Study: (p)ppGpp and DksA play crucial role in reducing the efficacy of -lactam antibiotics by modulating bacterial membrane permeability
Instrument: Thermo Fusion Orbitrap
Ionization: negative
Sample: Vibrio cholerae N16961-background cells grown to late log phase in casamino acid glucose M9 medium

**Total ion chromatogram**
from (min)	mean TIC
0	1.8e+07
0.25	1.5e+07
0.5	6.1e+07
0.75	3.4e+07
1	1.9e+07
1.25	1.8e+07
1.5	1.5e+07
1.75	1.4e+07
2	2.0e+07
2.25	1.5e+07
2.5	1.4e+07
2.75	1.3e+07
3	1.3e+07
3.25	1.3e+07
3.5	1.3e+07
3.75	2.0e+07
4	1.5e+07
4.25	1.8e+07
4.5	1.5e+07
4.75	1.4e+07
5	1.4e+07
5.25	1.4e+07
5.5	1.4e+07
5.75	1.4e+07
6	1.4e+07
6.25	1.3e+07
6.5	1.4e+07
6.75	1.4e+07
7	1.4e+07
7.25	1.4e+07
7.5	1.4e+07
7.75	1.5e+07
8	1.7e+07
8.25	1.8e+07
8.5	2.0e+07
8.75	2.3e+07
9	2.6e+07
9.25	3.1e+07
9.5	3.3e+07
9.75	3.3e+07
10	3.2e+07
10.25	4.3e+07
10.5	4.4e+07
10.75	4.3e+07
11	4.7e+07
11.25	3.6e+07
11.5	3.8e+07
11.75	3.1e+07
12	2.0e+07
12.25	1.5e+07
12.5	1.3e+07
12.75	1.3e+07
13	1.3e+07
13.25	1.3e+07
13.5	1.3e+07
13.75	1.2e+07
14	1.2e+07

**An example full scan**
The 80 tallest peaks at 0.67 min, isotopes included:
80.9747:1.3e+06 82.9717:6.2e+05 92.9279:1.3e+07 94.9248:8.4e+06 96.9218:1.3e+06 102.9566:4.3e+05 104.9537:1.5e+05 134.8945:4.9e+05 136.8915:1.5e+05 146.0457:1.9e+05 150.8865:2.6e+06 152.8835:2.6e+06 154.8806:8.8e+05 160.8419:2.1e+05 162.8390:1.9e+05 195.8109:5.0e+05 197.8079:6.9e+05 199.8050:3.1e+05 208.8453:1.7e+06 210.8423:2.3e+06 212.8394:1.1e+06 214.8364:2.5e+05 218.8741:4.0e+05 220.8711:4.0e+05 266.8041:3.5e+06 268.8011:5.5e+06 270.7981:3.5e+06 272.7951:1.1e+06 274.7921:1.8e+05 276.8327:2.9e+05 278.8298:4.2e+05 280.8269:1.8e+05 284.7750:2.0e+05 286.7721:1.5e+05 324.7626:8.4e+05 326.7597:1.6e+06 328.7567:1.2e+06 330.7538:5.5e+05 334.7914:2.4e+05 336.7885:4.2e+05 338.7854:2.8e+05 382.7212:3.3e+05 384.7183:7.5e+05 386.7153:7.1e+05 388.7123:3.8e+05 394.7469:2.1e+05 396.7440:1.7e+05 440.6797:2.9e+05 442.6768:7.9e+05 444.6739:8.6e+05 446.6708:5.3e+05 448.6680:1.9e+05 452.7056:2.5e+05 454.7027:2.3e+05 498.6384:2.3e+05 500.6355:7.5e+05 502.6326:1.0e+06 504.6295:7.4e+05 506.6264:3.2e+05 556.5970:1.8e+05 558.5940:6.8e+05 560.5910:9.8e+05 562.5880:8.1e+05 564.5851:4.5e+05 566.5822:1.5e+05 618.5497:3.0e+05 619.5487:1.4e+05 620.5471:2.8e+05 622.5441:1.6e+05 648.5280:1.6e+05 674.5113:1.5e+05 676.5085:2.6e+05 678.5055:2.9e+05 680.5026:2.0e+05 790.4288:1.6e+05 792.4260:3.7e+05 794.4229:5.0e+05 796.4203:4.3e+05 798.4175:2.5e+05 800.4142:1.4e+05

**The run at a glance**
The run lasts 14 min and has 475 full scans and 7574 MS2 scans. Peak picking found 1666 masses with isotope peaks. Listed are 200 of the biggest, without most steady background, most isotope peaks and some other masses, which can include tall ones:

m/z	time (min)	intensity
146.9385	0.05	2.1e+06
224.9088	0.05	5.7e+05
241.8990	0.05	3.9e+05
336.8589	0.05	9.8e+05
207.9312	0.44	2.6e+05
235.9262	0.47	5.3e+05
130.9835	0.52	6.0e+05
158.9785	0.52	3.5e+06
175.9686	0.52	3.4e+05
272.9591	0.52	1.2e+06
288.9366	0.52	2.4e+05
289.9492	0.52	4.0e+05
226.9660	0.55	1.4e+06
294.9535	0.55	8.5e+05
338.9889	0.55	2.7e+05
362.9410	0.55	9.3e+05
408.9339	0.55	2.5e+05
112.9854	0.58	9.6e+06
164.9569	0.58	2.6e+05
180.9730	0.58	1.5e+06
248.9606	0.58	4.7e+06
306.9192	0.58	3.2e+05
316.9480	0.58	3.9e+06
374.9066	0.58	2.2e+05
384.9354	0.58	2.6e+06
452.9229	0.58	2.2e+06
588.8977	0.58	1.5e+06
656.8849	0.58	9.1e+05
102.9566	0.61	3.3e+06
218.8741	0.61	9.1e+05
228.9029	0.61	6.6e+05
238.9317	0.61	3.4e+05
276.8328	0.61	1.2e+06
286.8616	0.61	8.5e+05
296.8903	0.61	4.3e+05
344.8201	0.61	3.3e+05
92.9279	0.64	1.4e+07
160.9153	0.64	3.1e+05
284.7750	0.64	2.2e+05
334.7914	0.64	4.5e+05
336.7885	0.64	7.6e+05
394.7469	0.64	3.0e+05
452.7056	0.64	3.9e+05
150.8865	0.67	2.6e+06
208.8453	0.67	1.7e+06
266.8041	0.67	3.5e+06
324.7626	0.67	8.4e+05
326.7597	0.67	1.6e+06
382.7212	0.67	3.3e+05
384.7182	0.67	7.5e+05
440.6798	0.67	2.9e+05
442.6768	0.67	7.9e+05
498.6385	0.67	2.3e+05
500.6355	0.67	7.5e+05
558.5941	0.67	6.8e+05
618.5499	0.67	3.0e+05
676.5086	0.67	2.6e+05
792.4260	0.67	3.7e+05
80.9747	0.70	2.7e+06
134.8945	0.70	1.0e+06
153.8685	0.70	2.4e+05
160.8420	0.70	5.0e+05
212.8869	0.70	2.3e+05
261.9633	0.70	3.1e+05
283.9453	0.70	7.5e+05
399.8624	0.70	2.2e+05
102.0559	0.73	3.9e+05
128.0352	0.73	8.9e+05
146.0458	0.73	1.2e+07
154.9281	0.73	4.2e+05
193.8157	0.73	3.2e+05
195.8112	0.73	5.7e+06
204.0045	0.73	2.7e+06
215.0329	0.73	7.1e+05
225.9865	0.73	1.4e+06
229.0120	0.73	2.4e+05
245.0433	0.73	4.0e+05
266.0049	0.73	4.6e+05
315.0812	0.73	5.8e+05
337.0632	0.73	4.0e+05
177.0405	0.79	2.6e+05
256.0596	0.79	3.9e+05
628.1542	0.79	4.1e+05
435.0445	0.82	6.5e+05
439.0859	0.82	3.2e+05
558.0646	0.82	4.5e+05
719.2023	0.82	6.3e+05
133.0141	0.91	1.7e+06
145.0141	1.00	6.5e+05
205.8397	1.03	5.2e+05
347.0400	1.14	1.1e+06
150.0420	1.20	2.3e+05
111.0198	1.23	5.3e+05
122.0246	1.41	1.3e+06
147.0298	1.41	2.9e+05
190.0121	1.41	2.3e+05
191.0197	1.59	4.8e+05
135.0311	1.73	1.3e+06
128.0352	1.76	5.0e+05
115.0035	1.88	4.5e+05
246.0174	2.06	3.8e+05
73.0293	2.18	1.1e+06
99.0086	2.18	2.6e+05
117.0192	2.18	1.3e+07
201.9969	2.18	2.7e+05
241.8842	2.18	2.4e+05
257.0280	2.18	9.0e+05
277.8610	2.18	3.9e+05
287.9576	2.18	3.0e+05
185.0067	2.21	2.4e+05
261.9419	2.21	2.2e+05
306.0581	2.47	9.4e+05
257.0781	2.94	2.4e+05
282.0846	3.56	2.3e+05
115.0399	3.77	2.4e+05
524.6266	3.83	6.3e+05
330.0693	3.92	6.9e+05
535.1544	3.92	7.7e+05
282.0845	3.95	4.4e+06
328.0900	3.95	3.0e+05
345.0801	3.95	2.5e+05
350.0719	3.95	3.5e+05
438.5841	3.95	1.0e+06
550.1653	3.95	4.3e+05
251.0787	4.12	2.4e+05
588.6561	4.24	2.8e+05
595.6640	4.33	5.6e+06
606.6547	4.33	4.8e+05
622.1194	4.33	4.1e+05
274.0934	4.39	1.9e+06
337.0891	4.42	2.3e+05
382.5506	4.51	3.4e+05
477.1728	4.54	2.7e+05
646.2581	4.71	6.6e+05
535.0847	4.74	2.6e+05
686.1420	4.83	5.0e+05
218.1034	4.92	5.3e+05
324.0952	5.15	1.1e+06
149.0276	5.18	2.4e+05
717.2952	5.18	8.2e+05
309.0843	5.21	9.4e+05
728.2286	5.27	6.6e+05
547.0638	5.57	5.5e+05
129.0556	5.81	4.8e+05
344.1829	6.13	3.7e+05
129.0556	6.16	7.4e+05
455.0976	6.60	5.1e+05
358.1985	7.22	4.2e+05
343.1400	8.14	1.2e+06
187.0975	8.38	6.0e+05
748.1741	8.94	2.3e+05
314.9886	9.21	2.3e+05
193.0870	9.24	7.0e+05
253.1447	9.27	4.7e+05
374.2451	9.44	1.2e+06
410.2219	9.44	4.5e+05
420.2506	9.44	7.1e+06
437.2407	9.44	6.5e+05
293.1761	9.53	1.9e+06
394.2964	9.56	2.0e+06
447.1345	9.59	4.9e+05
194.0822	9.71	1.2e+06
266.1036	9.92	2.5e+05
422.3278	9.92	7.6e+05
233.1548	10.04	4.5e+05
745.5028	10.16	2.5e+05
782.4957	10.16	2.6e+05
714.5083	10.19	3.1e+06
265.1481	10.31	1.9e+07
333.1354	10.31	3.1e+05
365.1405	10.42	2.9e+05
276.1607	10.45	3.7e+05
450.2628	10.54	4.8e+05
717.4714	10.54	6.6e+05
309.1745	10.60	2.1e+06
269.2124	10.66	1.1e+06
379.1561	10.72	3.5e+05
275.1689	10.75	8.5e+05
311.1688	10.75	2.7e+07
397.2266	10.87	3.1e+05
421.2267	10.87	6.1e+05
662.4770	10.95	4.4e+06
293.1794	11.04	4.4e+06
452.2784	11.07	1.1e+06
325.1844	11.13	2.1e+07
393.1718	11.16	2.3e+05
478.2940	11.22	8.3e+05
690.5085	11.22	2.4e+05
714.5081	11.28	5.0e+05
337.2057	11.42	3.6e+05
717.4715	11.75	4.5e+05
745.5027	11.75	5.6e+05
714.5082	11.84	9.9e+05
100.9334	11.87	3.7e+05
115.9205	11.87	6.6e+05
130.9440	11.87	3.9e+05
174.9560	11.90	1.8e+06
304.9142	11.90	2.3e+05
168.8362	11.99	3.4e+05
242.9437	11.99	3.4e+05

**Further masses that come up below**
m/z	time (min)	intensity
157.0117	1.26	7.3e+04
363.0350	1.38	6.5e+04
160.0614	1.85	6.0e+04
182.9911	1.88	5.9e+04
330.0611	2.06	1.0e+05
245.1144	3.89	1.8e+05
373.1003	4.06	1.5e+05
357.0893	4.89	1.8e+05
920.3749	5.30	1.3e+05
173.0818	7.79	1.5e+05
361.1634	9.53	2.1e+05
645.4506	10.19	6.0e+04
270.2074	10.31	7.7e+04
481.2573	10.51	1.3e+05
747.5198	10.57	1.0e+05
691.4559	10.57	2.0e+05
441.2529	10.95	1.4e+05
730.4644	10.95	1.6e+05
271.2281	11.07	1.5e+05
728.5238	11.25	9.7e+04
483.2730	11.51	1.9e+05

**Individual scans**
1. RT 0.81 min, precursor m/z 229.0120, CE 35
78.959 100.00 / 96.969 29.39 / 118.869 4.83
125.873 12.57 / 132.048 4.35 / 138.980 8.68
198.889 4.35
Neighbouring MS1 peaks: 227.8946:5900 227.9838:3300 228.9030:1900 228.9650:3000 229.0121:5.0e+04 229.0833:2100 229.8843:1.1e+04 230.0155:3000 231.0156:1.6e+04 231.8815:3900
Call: Precursor loses C5H8O4 to 96.969. Tentatively Ribose-5-phosphate, O=CC(O)C(O)C(O)COP(=O)(O)O (C5H11O8P, [M-H]-). (p = 0.57).
Possible structures for C5H11O8P [M-H]- (probability): Ribose-5-phosphate, O=CC(O)C(O)C(O)COP(=O)(O)O (57%); Ribose 5-phosphate, O=P(O)(O)OCC1OC(O)C(O)C1O (8%); not listed (35%)

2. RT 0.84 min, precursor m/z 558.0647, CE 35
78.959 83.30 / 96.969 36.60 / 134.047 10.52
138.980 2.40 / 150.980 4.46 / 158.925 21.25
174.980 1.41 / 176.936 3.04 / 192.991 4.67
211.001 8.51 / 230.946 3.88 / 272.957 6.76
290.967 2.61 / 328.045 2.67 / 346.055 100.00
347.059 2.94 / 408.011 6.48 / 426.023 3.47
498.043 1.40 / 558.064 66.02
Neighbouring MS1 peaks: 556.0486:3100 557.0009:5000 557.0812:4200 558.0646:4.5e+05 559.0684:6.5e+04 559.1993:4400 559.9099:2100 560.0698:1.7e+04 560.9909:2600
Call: Putatively Adenosine 5'-diphosphoribose (C15H23N5O14P2, [M-H]-): Nc1ncnc2c1ncn2C1OC(COP(=O)(O)OP(=O)(O)OCC2OC(O)C(O)C2O)C(O)C1O Alternative with the same formula: Nc1ncnc2c1ncn2C1OC(COP(=O)(O)OP(=O)(O)OCC(O)C(O)C(O)C=O)C(O)C1O.

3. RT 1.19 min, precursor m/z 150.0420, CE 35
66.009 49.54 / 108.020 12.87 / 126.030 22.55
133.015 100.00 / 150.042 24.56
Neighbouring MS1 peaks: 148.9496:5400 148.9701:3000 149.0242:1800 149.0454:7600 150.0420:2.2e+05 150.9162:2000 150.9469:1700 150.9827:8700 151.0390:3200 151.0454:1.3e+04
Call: C5H5N5O, seen as [M-H]-; assigned to guanine, Nc1nc(O)c2[nH]cnc2n1. (p = 0.90).
Possible structures for C5H5N5O [M-H]- (probability): guanine, Nc1nc(O)c2[nH]cnc2n1 (90%); not listed (10%)

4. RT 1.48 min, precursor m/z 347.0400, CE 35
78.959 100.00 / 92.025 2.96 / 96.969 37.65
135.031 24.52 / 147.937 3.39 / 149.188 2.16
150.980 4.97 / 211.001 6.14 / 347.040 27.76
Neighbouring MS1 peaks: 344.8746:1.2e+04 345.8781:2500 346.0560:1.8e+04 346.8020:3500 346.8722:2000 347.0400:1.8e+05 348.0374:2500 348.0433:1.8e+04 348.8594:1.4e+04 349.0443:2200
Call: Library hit: Inosine-5'-monophosphate; C10H13N4O8P; [M-H]-; O=c1[nH]cnc2c1ncn2C1OC(COP(=O)(O)O)C(O)C1O.

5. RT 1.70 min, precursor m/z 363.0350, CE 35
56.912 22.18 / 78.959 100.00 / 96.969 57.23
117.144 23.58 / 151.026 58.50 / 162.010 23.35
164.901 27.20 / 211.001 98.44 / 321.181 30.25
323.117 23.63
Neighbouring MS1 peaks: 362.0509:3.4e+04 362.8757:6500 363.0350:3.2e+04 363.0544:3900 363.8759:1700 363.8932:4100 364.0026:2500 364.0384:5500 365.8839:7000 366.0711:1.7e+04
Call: Level 3: C10H13N4O9P | [M-H]- | Xanthosine 5'-monophosphate or isomer | O=P(O)(O)OCC1OC(n2cnc3c(O)nc(O)nc32)C(O)C1O

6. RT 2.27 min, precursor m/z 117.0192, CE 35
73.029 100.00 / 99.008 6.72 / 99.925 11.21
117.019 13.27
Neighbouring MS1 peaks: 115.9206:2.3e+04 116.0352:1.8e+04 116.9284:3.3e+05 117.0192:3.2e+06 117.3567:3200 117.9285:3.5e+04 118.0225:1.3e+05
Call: Precursor loses CO2 to 73.029. [M-H]- of C4H6O4, probably Succinic acid, O=C(O)CCC(=O)O. (p = 0.75).
Possible structures for C4H6O4 [M-H]- (probability): Succinic acid, O=C(O)CCC(=O)O (75%); not listed (25%)

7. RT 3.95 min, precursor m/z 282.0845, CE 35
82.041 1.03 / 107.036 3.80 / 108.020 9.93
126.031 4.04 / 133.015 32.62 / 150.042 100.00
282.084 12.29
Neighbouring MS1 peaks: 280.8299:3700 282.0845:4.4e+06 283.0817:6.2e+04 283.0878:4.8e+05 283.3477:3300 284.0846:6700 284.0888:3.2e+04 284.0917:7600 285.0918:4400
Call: Putatively Guanosine (C10H13N5O5, [M-H]-): Nc1nc(=O)c2ncn(C3OC(CO)C(O)C3O)c2[nH]1

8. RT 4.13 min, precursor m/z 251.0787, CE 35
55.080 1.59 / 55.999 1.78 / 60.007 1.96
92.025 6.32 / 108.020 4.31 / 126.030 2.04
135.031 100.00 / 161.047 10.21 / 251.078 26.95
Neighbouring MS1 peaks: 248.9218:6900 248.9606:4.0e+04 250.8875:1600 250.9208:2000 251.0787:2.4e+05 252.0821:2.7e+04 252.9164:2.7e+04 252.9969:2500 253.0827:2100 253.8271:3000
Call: Level 2: Deoxyinosine | C10H12N4O4 | [M-H]- | O=c1[nH]cnc2c1ncn2C1CC(O)C(CO)O1

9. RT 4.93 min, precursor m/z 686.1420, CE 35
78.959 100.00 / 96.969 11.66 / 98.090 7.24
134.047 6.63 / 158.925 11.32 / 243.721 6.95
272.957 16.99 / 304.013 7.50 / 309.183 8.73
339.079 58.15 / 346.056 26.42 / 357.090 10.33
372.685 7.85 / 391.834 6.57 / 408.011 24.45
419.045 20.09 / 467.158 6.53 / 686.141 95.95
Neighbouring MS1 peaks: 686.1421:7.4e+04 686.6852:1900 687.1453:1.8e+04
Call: Assigned product ions: 96.969 H2O4P-, 78.959 O3P-. [M-H]-, C21H35N7O13P2S, CC(C)(COP(=O)(O)OP(=O)(O)OCC1OC(n2cnc3c(N)ncnc32)C(O)C1O)C(O)C(=O)NCCC(=O)NCCS, 3'-Dephosphocoenzyme A [level 2]

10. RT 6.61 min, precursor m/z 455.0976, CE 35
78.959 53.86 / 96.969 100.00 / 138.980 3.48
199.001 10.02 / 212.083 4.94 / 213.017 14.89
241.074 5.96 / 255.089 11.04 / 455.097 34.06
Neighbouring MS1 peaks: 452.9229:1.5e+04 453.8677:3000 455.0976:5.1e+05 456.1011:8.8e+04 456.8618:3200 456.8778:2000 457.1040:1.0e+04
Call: Putatively flavin mononucleotide (C17H21N4O9P, [M-H]-): Cc1cc2nc3c(O)nc(=O)nc-3n(CC(O)C(O)C(O)COP(=O)(O)O)c2cc1C

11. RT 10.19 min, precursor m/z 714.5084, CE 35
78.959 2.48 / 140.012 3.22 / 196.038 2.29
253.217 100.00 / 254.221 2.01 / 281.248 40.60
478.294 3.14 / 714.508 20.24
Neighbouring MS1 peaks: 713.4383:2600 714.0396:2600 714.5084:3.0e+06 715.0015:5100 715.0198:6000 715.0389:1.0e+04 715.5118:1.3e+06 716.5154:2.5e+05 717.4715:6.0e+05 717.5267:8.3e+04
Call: Assigned product ions: 281.248 C18H33O2-, 253.217 C16H29O2-. The fragments point to phosphatidylethanolamine: PE 16:1_18:1, C39H74NO8P, [M-H]-.

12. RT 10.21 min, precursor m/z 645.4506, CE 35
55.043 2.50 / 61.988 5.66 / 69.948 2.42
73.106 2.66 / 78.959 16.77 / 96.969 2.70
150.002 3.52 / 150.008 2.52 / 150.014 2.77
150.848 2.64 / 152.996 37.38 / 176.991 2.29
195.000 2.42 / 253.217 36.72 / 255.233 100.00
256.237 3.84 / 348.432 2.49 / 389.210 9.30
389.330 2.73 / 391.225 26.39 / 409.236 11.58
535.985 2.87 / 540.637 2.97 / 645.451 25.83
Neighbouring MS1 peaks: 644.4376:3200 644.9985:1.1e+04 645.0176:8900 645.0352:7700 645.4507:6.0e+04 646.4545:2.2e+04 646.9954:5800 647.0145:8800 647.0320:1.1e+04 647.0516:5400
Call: Peaks explained: 255.233 C16H31O2-, 152.996 C3H6O5P-. Fragments are those of a phosphatidic acid. Mass fits PA 16:0_16:1, C35H67O8P, as [M-H]-.

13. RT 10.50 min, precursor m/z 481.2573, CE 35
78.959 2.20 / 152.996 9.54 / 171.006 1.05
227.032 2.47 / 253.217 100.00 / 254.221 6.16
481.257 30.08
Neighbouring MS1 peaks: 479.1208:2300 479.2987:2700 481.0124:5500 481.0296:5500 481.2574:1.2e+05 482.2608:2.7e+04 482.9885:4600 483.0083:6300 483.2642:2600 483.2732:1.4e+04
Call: Fragments are those of a lysophosphatidylglycerol. Mass fits LPG 16:1, C22H43O9P, as [M-H]-.

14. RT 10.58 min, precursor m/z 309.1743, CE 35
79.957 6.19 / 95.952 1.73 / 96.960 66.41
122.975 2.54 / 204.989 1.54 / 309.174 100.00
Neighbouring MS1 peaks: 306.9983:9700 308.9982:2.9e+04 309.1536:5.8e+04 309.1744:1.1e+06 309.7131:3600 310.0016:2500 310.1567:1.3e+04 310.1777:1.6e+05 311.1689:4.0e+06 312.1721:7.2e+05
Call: Likely C12-ae1s (tentative), CCCCCCCCCCCCOCCOS(=O)(=O)O or a close isomer (C14H30O5S, [M-H]-). (p = 0.81)

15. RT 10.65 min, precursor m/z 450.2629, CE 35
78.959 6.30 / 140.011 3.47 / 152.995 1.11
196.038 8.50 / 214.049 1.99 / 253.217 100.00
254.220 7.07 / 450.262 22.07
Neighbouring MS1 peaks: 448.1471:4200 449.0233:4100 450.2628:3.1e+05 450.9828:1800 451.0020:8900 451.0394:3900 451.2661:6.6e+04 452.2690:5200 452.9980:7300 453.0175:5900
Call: Level 3: LPE 16:1 | C21H42NO7P | [M-H]-.

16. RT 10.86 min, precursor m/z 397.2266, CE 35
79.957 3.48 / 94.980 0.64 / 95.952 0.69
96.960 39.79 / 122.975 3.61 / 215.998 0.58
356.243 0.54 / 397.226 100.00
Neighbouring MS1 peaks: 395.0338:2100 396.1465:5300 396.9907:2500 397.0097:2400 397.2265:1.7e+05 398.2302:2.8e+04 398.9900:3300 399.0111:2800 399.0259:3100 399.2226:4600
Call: Fragment formulas: 122.975 C2H3O4S-, 96.960 HO4S-. [M-H]- of C18H38O7S; a weak lead is 2-[2-(2-dodecoxyethoxy)ethoxy]ethyl hydrogen sulfate, CCCCCCCCCCCCOCCOCCOCCOS(=O)(=O)O or something close to it. (p = 0.59) Class: Organic sulfuric acids and derivatives.

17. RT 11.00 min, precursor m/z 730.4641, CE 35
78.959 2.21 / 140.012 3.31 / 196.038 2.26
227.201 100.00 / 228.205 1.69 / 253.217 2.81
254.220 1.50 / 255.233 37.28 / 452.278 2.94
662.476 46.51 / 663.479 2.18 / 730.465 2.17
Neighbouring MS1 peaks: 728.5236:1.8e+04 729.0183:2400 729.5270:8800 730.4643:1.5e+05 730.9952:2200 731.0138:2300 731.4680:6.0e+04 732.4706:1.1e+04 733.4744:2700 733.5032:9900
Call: Lipid PE 30:0 (C35H70NO8P, [M-H+HCOONa]-); chains and positions are not fixed. Another ion of the same compound would help confirm this. (p = 0.92)

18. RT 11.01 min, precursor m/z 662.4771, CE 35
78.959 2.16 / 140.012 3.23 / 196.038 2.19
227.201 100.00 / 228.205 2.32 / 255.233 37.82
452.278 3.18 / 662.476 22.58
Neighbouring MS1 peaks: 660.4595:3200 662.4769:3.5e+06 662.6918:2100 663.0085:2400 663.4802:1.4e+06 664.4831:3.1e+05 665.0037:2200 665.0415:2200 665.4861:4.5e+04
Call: Appears at about the same time as scan 17, and together they fit one molecule, C35H70NO8P, as [M-H+HCOONa]- there and [M-H]- here. The fragments point to phosphatidylethanolamine: PE 14:0_16:0, C35H70NO8P, [M-H]-.

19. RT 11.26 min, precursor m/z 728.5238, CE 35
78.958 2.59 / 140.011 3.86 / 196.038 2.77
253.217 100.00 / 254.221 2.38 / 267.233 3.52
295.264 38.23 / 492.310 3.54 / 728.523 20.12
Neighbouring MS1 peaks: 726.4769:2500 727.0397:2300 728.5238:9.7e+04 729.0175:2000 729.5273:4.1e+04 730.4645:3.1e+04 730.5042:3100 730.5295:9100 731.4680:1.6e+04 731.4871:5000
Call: Fragments: 295.264 C19H35O2-, 253.217 C16H29O2-. Lipid: PE 16:1_19:1 (C40H76NO8P, [M-H]-).

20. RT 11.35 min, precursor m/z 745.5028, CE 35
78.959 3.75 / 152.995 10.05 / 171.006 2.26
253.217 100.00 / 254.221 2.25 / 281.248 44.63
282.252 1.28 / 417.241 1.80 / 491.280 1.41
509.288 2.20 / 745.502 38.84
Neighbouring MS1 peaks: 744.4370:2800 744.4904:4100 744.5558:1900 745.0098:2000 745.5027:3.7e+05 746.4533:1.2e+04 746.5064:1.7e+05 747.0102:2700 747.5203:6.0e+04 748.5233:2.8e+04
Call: Lipid: PG 16:1_18:1 (C40H75O10P, [M-H]-).

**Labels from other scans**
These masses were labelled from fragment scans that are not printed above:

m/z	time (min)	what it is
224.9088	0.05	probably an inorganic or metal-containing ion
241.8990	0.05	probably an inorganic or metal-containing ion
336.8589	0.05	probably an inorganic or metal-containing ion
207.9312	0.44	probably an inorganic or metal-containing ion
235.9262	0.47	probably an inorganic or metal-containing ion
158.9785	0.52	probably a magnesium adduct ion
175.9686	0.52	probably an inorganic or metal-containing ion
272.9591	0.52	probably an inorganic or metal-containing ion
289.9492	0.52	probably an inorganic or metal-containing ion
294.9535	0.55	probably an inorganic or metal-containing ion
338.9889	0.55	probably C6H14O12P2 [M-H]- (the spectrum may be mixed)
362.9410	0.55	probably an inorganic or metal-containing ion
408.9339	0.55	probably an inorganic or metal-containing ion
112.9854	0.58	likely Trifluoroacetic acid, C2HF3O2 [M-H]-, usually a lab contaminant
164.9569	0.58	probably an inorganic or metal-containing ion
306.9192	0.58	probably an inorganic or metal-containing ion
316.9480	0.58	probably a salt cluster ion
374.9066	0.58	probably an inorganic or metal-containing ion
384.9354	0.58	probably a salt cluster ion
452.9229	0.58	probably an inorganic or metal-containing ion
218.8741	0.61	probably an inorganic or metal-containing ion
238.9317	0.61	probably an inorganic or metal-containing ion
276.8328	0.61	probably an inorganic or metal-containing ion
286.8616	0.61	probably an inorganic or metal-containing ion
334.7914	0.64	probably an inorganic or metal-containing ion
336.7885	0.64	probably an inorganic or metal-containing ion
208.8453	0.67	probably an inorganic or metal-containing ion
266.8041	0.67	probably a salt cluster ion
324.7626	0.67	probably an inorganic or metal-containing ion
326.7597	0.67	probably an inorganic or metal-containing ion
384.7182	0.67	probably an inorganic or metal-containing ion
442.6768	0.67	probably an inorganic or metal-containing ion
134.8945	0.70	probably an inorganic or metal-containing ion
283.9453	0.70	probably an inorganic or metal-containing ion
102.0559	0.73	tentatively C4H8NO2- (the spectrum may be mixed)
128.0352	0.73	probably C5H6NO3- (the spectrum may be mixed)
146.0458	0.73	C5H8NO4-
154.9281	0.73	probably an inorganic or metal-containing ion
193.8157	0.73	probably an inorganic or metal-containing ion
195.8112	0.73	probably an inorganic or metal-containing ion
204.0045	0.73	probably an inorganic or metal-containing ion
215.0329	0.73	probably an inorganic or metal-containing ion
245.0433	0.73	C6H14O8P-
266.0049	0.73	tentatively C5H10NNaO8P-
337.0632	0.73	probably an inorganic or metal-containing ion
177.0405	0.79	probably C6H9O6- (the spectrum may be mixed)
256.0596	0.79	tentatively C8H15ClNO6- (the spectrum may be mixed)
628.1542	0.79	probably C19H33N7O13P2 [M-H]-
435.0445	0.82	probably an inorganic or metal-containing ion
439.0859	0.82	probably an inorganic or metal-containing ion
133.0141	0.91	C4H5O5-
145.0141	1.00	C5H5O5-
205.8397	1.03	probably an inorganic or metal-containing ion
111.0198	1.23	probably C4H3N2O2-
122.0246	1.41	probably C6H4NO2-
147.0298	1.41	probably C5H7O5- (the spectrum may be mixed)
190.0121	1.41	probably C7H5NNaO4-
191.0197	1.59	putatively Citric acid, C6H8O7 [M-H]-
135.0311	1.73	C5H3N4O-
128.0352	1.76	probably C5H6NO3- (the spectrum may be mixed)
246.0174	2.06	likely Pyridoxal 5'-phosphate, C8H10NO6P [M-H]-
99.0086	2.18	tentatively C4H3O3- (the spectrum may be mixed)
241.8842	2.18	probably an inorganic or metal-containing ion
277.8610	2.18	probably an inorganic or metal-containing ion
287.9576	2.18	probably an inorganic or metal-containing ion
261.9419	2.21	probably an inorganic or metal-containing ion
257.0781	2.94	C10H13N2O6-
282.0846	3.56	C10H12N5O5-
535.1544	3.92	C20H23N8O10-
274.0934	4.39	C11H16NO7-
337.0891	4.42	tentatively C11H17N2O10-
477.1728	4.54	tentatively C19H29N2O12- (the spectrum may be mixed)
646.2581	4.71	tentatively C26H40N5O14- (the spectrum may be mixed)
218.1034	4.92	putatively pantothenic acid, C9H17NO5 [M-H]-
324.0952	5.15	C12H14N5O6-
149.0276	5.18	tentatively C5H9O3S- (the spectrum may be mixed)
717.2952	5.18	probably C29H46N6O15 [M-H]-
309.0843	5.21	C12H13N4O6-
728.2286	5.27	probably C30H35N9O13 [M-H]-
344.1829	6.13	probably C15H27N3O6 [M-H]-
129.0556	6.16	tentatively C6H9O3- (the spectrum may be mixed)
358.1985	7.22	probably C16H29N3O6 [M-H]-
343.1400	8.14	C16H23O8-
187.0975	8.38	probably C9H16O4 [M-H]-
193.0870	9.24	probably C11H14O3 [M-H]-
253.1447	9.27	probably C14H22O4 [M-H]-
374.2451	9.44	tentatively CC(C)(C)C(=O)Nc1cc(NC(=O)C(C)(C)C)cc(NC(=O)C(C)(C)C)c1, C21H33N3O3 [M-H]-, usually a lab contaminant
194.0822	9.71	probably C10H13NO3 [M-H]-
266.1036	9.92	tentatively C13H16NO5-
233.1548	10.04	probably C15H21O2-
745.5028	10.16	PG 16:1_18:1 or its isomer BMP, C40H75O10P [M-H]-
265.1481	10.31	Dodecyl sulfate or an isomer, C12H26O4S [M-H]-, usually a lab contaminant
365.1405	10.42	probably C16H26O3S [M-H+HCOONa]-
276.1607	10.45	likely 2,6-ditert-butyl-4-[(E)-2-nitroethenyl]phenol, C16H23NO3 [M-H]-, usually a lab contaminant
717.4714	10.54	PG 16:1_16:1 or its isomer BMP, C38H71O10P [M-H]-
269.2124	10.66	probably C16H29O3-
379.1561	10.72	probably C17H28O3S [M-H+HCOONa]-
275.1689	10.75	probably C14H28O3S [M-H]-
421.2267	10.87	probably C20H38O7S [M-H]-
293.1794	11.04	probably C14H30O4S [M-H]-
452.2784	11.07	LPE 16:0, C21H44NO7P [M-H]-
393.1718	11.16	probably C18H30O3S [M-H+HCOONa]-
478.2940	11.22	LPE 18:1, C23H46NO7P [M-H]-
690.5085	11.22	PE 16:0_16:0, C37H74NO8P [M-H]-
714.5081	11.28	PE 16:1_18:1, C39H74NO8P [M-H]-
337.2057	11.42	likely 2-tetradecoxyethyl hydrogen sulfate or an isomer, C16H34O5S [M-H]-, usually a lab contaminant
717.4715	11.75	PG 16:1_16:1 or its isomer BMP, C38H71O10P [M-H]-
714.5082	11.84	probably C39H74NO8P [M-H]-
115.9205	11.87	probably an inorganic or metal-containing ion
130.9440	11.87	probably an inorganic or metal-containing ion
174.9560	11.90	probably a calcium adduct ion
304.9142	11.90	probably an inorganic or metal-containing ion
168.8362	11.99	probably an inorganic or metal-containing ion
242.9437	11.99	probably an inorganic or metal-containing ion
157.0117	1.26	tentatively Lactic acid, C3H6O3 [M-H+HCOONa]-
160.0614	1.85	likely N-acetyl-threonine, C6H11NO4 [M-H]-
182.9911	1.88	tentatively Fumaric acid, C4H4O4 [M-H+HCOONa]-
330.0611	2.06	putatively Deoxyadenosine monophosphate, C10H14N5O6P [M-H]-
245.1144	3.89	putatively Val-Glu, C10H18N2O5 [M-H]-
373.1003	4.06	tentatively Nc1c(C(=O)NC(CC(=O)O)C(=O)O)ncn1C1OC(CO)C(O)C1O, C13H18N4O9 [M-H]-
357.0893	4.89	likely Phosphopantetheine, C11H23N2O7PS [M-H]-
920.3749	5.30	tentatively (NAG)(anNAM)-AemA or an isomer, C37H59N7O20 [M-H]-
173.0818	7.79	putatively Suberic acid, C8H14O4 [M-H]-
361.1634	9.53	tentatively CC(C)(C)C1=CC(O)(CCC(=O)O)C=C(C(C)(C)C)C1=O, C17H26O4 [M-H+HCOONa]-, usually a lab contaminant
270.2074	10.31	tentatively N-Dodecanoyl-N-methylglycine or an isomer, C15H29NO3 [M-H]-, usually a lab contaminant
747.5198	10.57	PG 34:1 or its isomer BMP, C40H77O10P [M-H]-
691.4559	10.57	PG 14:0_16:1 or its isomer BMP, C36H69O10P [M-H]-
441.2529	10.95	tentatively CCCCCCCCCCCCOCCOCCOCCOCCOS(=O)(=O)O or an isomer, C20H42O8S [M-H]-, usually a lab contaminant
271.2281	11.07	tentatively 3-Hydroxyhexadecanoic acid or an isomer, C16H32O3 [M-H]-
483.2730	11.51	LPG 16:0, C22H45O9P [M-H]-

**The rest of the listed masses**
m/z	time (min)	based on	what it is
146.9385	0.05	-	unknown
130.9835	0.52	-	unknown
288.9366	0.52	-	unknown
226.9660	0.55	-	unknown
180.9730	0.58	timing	probably [M-H+HCOONa]- of the molecule that gives 112.9854 (likely Trifluoroacetic acid), usually a lab contaminant
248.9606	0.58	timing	probably [2M+Na-2H]- of the molecule that gives 112.9854 (likely Trifluoroacetic acid), usually a lab contaminant
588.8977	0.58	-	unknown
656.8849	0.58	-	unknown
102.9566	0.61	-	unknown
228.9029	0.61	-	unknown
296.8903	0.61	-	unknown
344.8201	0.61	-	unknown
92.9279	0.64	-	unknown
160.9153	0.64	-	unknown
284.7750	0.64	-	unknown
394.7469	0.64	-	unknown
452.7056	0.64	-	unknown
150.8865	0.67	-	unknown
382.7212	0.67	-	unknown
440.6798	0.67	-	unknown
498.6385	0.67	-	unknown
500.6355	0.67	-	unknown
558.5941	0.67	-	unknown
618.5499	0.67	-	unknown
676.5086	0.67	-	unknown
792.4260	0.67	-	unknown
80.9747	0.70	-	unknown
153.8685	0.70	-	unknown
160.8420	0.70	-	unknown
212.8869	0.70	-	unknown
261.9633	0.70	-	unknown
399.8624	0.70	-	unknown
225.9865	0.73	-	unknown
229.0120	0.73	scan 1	tentatively Ribose-5-phosphate, C5H11O8P [M-H]-
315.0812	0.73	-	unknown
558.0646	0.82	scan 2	putatively Adenosine 5'-diphosphoribose or an isomer, C15H23N5O14P2 [M-H]-
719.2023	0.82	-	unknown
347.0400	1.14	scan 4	putatively Inosine-5'-monophosphate, C10H13N4O8P [M-H]-
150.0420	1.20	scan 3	guanine, C5H5N5O [M-H]-
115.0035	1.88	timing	probably [M-H]- of the molecule that gives 182.9911 (tentatively Fumaric acid)
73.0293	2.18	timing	probably an in-source fragment of the molecule that gives 117.0192 (likely Succinic acid)
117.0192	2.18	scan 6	likely Succinic acid, C4H6O4 [M-H]-
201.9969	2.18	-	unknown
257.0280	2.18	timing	probably [2M+Na-2H]- of the molecule that gives 117.0192 (likely Succinic acid)
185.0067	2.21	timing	probably [M-H+HCOONa]- of the molecule that gives 117.0192 (likely Succinic acid)
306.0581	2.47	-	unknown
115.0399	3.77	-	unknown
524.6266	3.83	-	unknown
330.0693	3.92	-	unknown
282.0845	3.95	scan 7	putatively Guanosine, C10H13N5O5 [M-H]-
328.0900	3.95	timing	probably [M+HCOO]- of the molecule that gives 282.0845 (putatively Guanosine)
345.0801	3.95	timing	probably [M+NO3]- of the molecule that gives 282.0845 (putatively Guanosine)
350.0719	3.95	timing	probably [M-H+HCOONa]- of the molecule that gives 282.0845 (putatively Guanosine)
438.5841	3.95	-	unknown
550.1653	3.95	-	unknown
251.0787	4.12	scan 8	putatively Deoxyinosine, C10H12N4O4 [M-H]-
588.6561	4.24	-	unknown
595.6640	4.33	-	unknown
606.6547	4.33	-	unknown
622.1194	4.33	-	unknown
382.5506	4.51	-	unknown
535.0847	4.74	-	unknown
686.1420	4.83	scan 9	putatively 3'-Dephosphocoenzyme A, C21H35N7O13P2S [M-H]-
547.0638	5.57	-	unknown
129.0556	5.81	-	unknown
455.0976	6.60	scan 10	putatively flavin mononucleotide, C17H21N4O9P [M-H]-
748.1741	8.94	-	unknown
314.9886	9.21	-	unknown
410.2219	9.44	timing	probably [M+Cl]- of the molecule that gives 374.2451 (C21H33N3O3), usually a lab contaminant
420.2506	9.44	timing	probably [M+HCOO]- of the molecule that gives 374.2451 (C21H33N3O3), usually a lab contaminant
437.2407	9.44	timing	probably [M+NO3]- of the molecule that gives 374.2451 (C21H33N3O3), usually a lab contaminant
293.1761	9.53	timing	probably [M-H]- of the molecule that gives 361.1634 (tentatively CC(C)(C)C1=CC(O)(CCC(=O)O)C=C(C(C)(C)C)C1=O), usually a lab contaminant
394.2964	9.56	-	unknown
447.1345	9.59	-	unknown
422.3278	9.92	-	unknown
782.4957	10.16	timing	probably [M-H+HCOONa]- of the molecule that gives 714.5083 (PE 16:1_18:1)
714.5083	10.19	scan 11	PE 16:1_18:1, C39H74NO8P [M-H]-
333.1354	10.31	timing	probably [M-H+HCOONa]- of the molecule that gives 265.1481 (Dodecyl sulfate or an isomer), usually a lab contaminant
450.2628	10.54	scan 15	LPE 16:1, C21H42NO7P [M-H]-
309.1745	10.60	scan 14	likely C12-ae1s (tentative) or an isomer, C14H30O5S [M-H]-, usually a lab contaminant
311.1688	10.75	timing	probably [M-H]- of the molecule that gives 379.1561 (C17H28O3S)
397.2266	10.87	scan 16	tentatively 2-[2-(2-dodecoxyethoxy)ethoxy]ethyl hydrogen sulfate or an isomer, C18H38O7S [M-H]-, usually a lab contaminant
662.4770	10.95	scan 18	PE 14:0_16:0, C35H70NO8P [M-H]-
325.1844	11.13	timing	probably [M-H]- of the molecule that gives 393.1718 (C18H30O3S)
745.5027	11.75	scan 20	PG 16:1_18:1 or its isomer BMP, C40H75O10P [M-H]-
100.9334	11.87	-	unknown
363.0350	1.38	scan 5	tentatively Xanthosine 5'-monophosphate or an isomer, C10H13N4O9P [M-H]-
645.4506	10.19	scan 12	PA 16:0_16:1, C35H67O8P [M-H]-
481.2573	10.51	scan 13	LPG 16:1, C22H43O9P [M-H]-
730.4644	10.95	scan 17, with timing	probably [M-H+HCOONa]- of the molecule that gives 662.4770 (PE 14:0_16:0)
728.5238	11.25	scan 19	PE 16:1_19:1, C40H76NO8P [M-H]-

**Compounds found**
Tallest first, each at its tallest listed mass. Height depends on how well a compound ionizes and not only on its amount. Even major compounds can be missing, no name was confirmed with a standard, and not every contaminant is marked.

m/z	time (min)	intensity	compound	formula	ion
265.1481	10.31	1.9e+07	Dodecyl sulfate or an isomer, usually a lab contaminant	C12H26O4S	[M-H]-
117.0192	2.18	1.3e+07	likely Succinic acid	C4H6O4	[M-H]-
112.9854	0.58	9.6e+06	likely Trifluoroacetic acid, usually a lab contaminant	C2HF3O2	[M-H]-
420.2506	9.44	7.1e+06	tentatively CC(C)(C)C(=O)Nc1cc(NC(=O)C(C)(C)C)cc(NC(=O)C(C)(C)C)c1, usually a lab contaminant	C21H33N3O3	probably [M+HCOO]-
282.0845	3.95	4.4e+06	putatively Guanosine	C10H13N5O5	[M-H]-
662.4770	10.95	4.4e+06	PE 14:0_16:0	C35H70NO8P	[M-H]-
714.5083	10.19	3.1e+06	PE 16:1_18:1	C39H74NO8P	[M-H]-
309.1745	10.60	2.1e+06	likely C12-ae1s (tentative) or an isomer, usually a lab contaminant	C14H30O5S	[M-H]-
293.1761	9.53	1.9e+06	tentatively CC(C)(C)C1=CC(O)(CCC(=O)O)C=C(C(C)(C)C)C1=O, usually a lab contaminant	C17H26O4	probably [M-H]-
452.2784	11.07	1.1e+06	LPE 16:0	C21H44NO7P	[M-H]-
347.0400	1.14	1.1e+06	putatively Inosine-5'-monophosphate	C10H13N4O8P	[M-H]-
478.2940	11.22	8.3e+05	LPE 18:1	C23H46NO7P	[M-H]-
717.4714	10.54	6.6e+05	PG 16:1_16:1 or its isomer BMP	C38H71O10P	[M-H]-
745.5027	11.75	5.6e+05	PG 16:1_18:1 or its isomer BMP	C40H75O10P	[M-H]-
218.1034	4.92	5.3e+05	putatively pantothenic acid	C9H17NO5	[M-H]-
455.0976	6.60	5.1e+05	putatively flavin mononucleotide	C17H21N4O9P	[M-H]-
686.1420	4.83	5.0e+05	putatively 3'-Dephosphocoenzyme A	C21H35N7O13P2S	[M-H]-
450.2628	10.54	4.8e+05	LPE 16:1	C21H42NO7P	[M-H]-
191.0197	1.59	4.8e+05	putatively Citric acid	C6H8O7	[M-H]-
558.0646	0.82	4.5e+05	putatively Adenosine 5'-diphosphoribose or an isomer	C15H23N5O14P2	[M-H]-
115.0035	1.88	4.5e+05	tentatively Fumaric acid	C4H4O4	probably [M-H]-
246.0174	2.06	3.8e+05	likely Pyridoxal 5'-phosphate	C8H10NO6P	[M-H]-
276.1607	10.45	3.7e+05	likely 2,6-ditert-butyl-4-[(E)-2-nitroethenyl]phenol, usually a lab contaminant	C16H23NO3	[M-H]-
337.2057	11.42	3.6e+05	likely 2-tetradecoxyethyl hydrogen sulfate or an isomer, usually a lab contaminant	C16H34O5S	[M-H]-
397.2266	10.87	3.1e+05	tentatively 2-[2-(2-dodecoxyethoxy)ethoxy]ethyl hydrogen sulfate or an isomer, usually a lab contaminant	C18H38O7S	[M-H]-
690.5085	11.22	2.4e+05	PE 16:0_16:0	C37H74NO8P	[M-H]-
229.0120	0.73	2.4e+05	tentatively Ribose-5-phosphate	C5H11O8P	[M-H]-
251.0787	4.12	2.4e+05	putatively Deoxyinosine	C10H12N4O4	[M-H]-
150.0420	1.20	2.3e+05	guanine	C5H5N5O	[M-H]-
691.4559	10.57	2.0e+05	PG 14:0_16:1 or its isomer BMP	C36H69O10P	[M-H]-
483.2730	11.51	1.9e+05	LPG 16:0	C22H45O9P	[M-H]-
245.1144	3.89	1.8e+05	putatively Val-Glu	C10H18N2O5	[M-H]-
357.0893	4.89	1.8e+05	likely Phosphopantetheine	C11H23N2O7PS	[M-H]-
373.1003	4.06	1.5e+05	tentatively Nc1c(C(=O)NC(CC(=O)O)C(=O)O)ncn1C1OC(CO)C(O)C1O	C13H18N4O9	[M-H]-
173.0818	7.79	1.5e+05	putatively Suberic acid	C8H14O4	[M-H]-
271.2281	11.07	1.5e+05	tentatively 3-Hydroxyhexadecanoic acid or an isomer	C16H32O3	[M-H]-
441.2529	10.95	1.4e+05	tentatively CCCCCCCCCCCCOCCOCCOCCOCCOS(=O)(=O)O or an isomer, usually a lab contaminant	C20H42O8S	[M-H]-
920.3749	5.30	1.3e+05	tentatively (NAG)(anNAM)-AemA or an isomer	C37H59N7O20	[M-H]-
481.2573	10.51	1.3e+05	LPG 16:1	C22H43O9P	[M-H]-
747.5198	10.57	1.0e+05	PG 34:1 or its isomer BMP	C40H77O10P	[M-H]-
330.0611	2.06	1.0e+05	putatively Deoxyadenosine monophosphate	C10H14N5O6P	[M-H]-
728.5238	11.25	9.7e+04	PE 16:1_19:1	C40H76NO8P	[M-H]-
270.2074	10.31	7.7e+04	tentatively N-Dodecanoyl-N-methylglycine or an isomer, usually a lab contaminant	C15H29NO3	[M-H]-
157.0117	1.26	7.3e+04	tentatively Lactic acid	C3H6O3	[M-H+HCOONa]-
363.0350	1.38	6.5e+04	tentatively Xanthosine 5'-monophosphate or an isomer	C10H13N4O9P	[M-H]-
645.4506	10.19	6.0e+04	PA 16:0_16:1	C35H67O8P	[M-H]-
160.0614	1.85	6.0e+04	likely N-acetyl-threonine	C6H11NO4	[M-H]-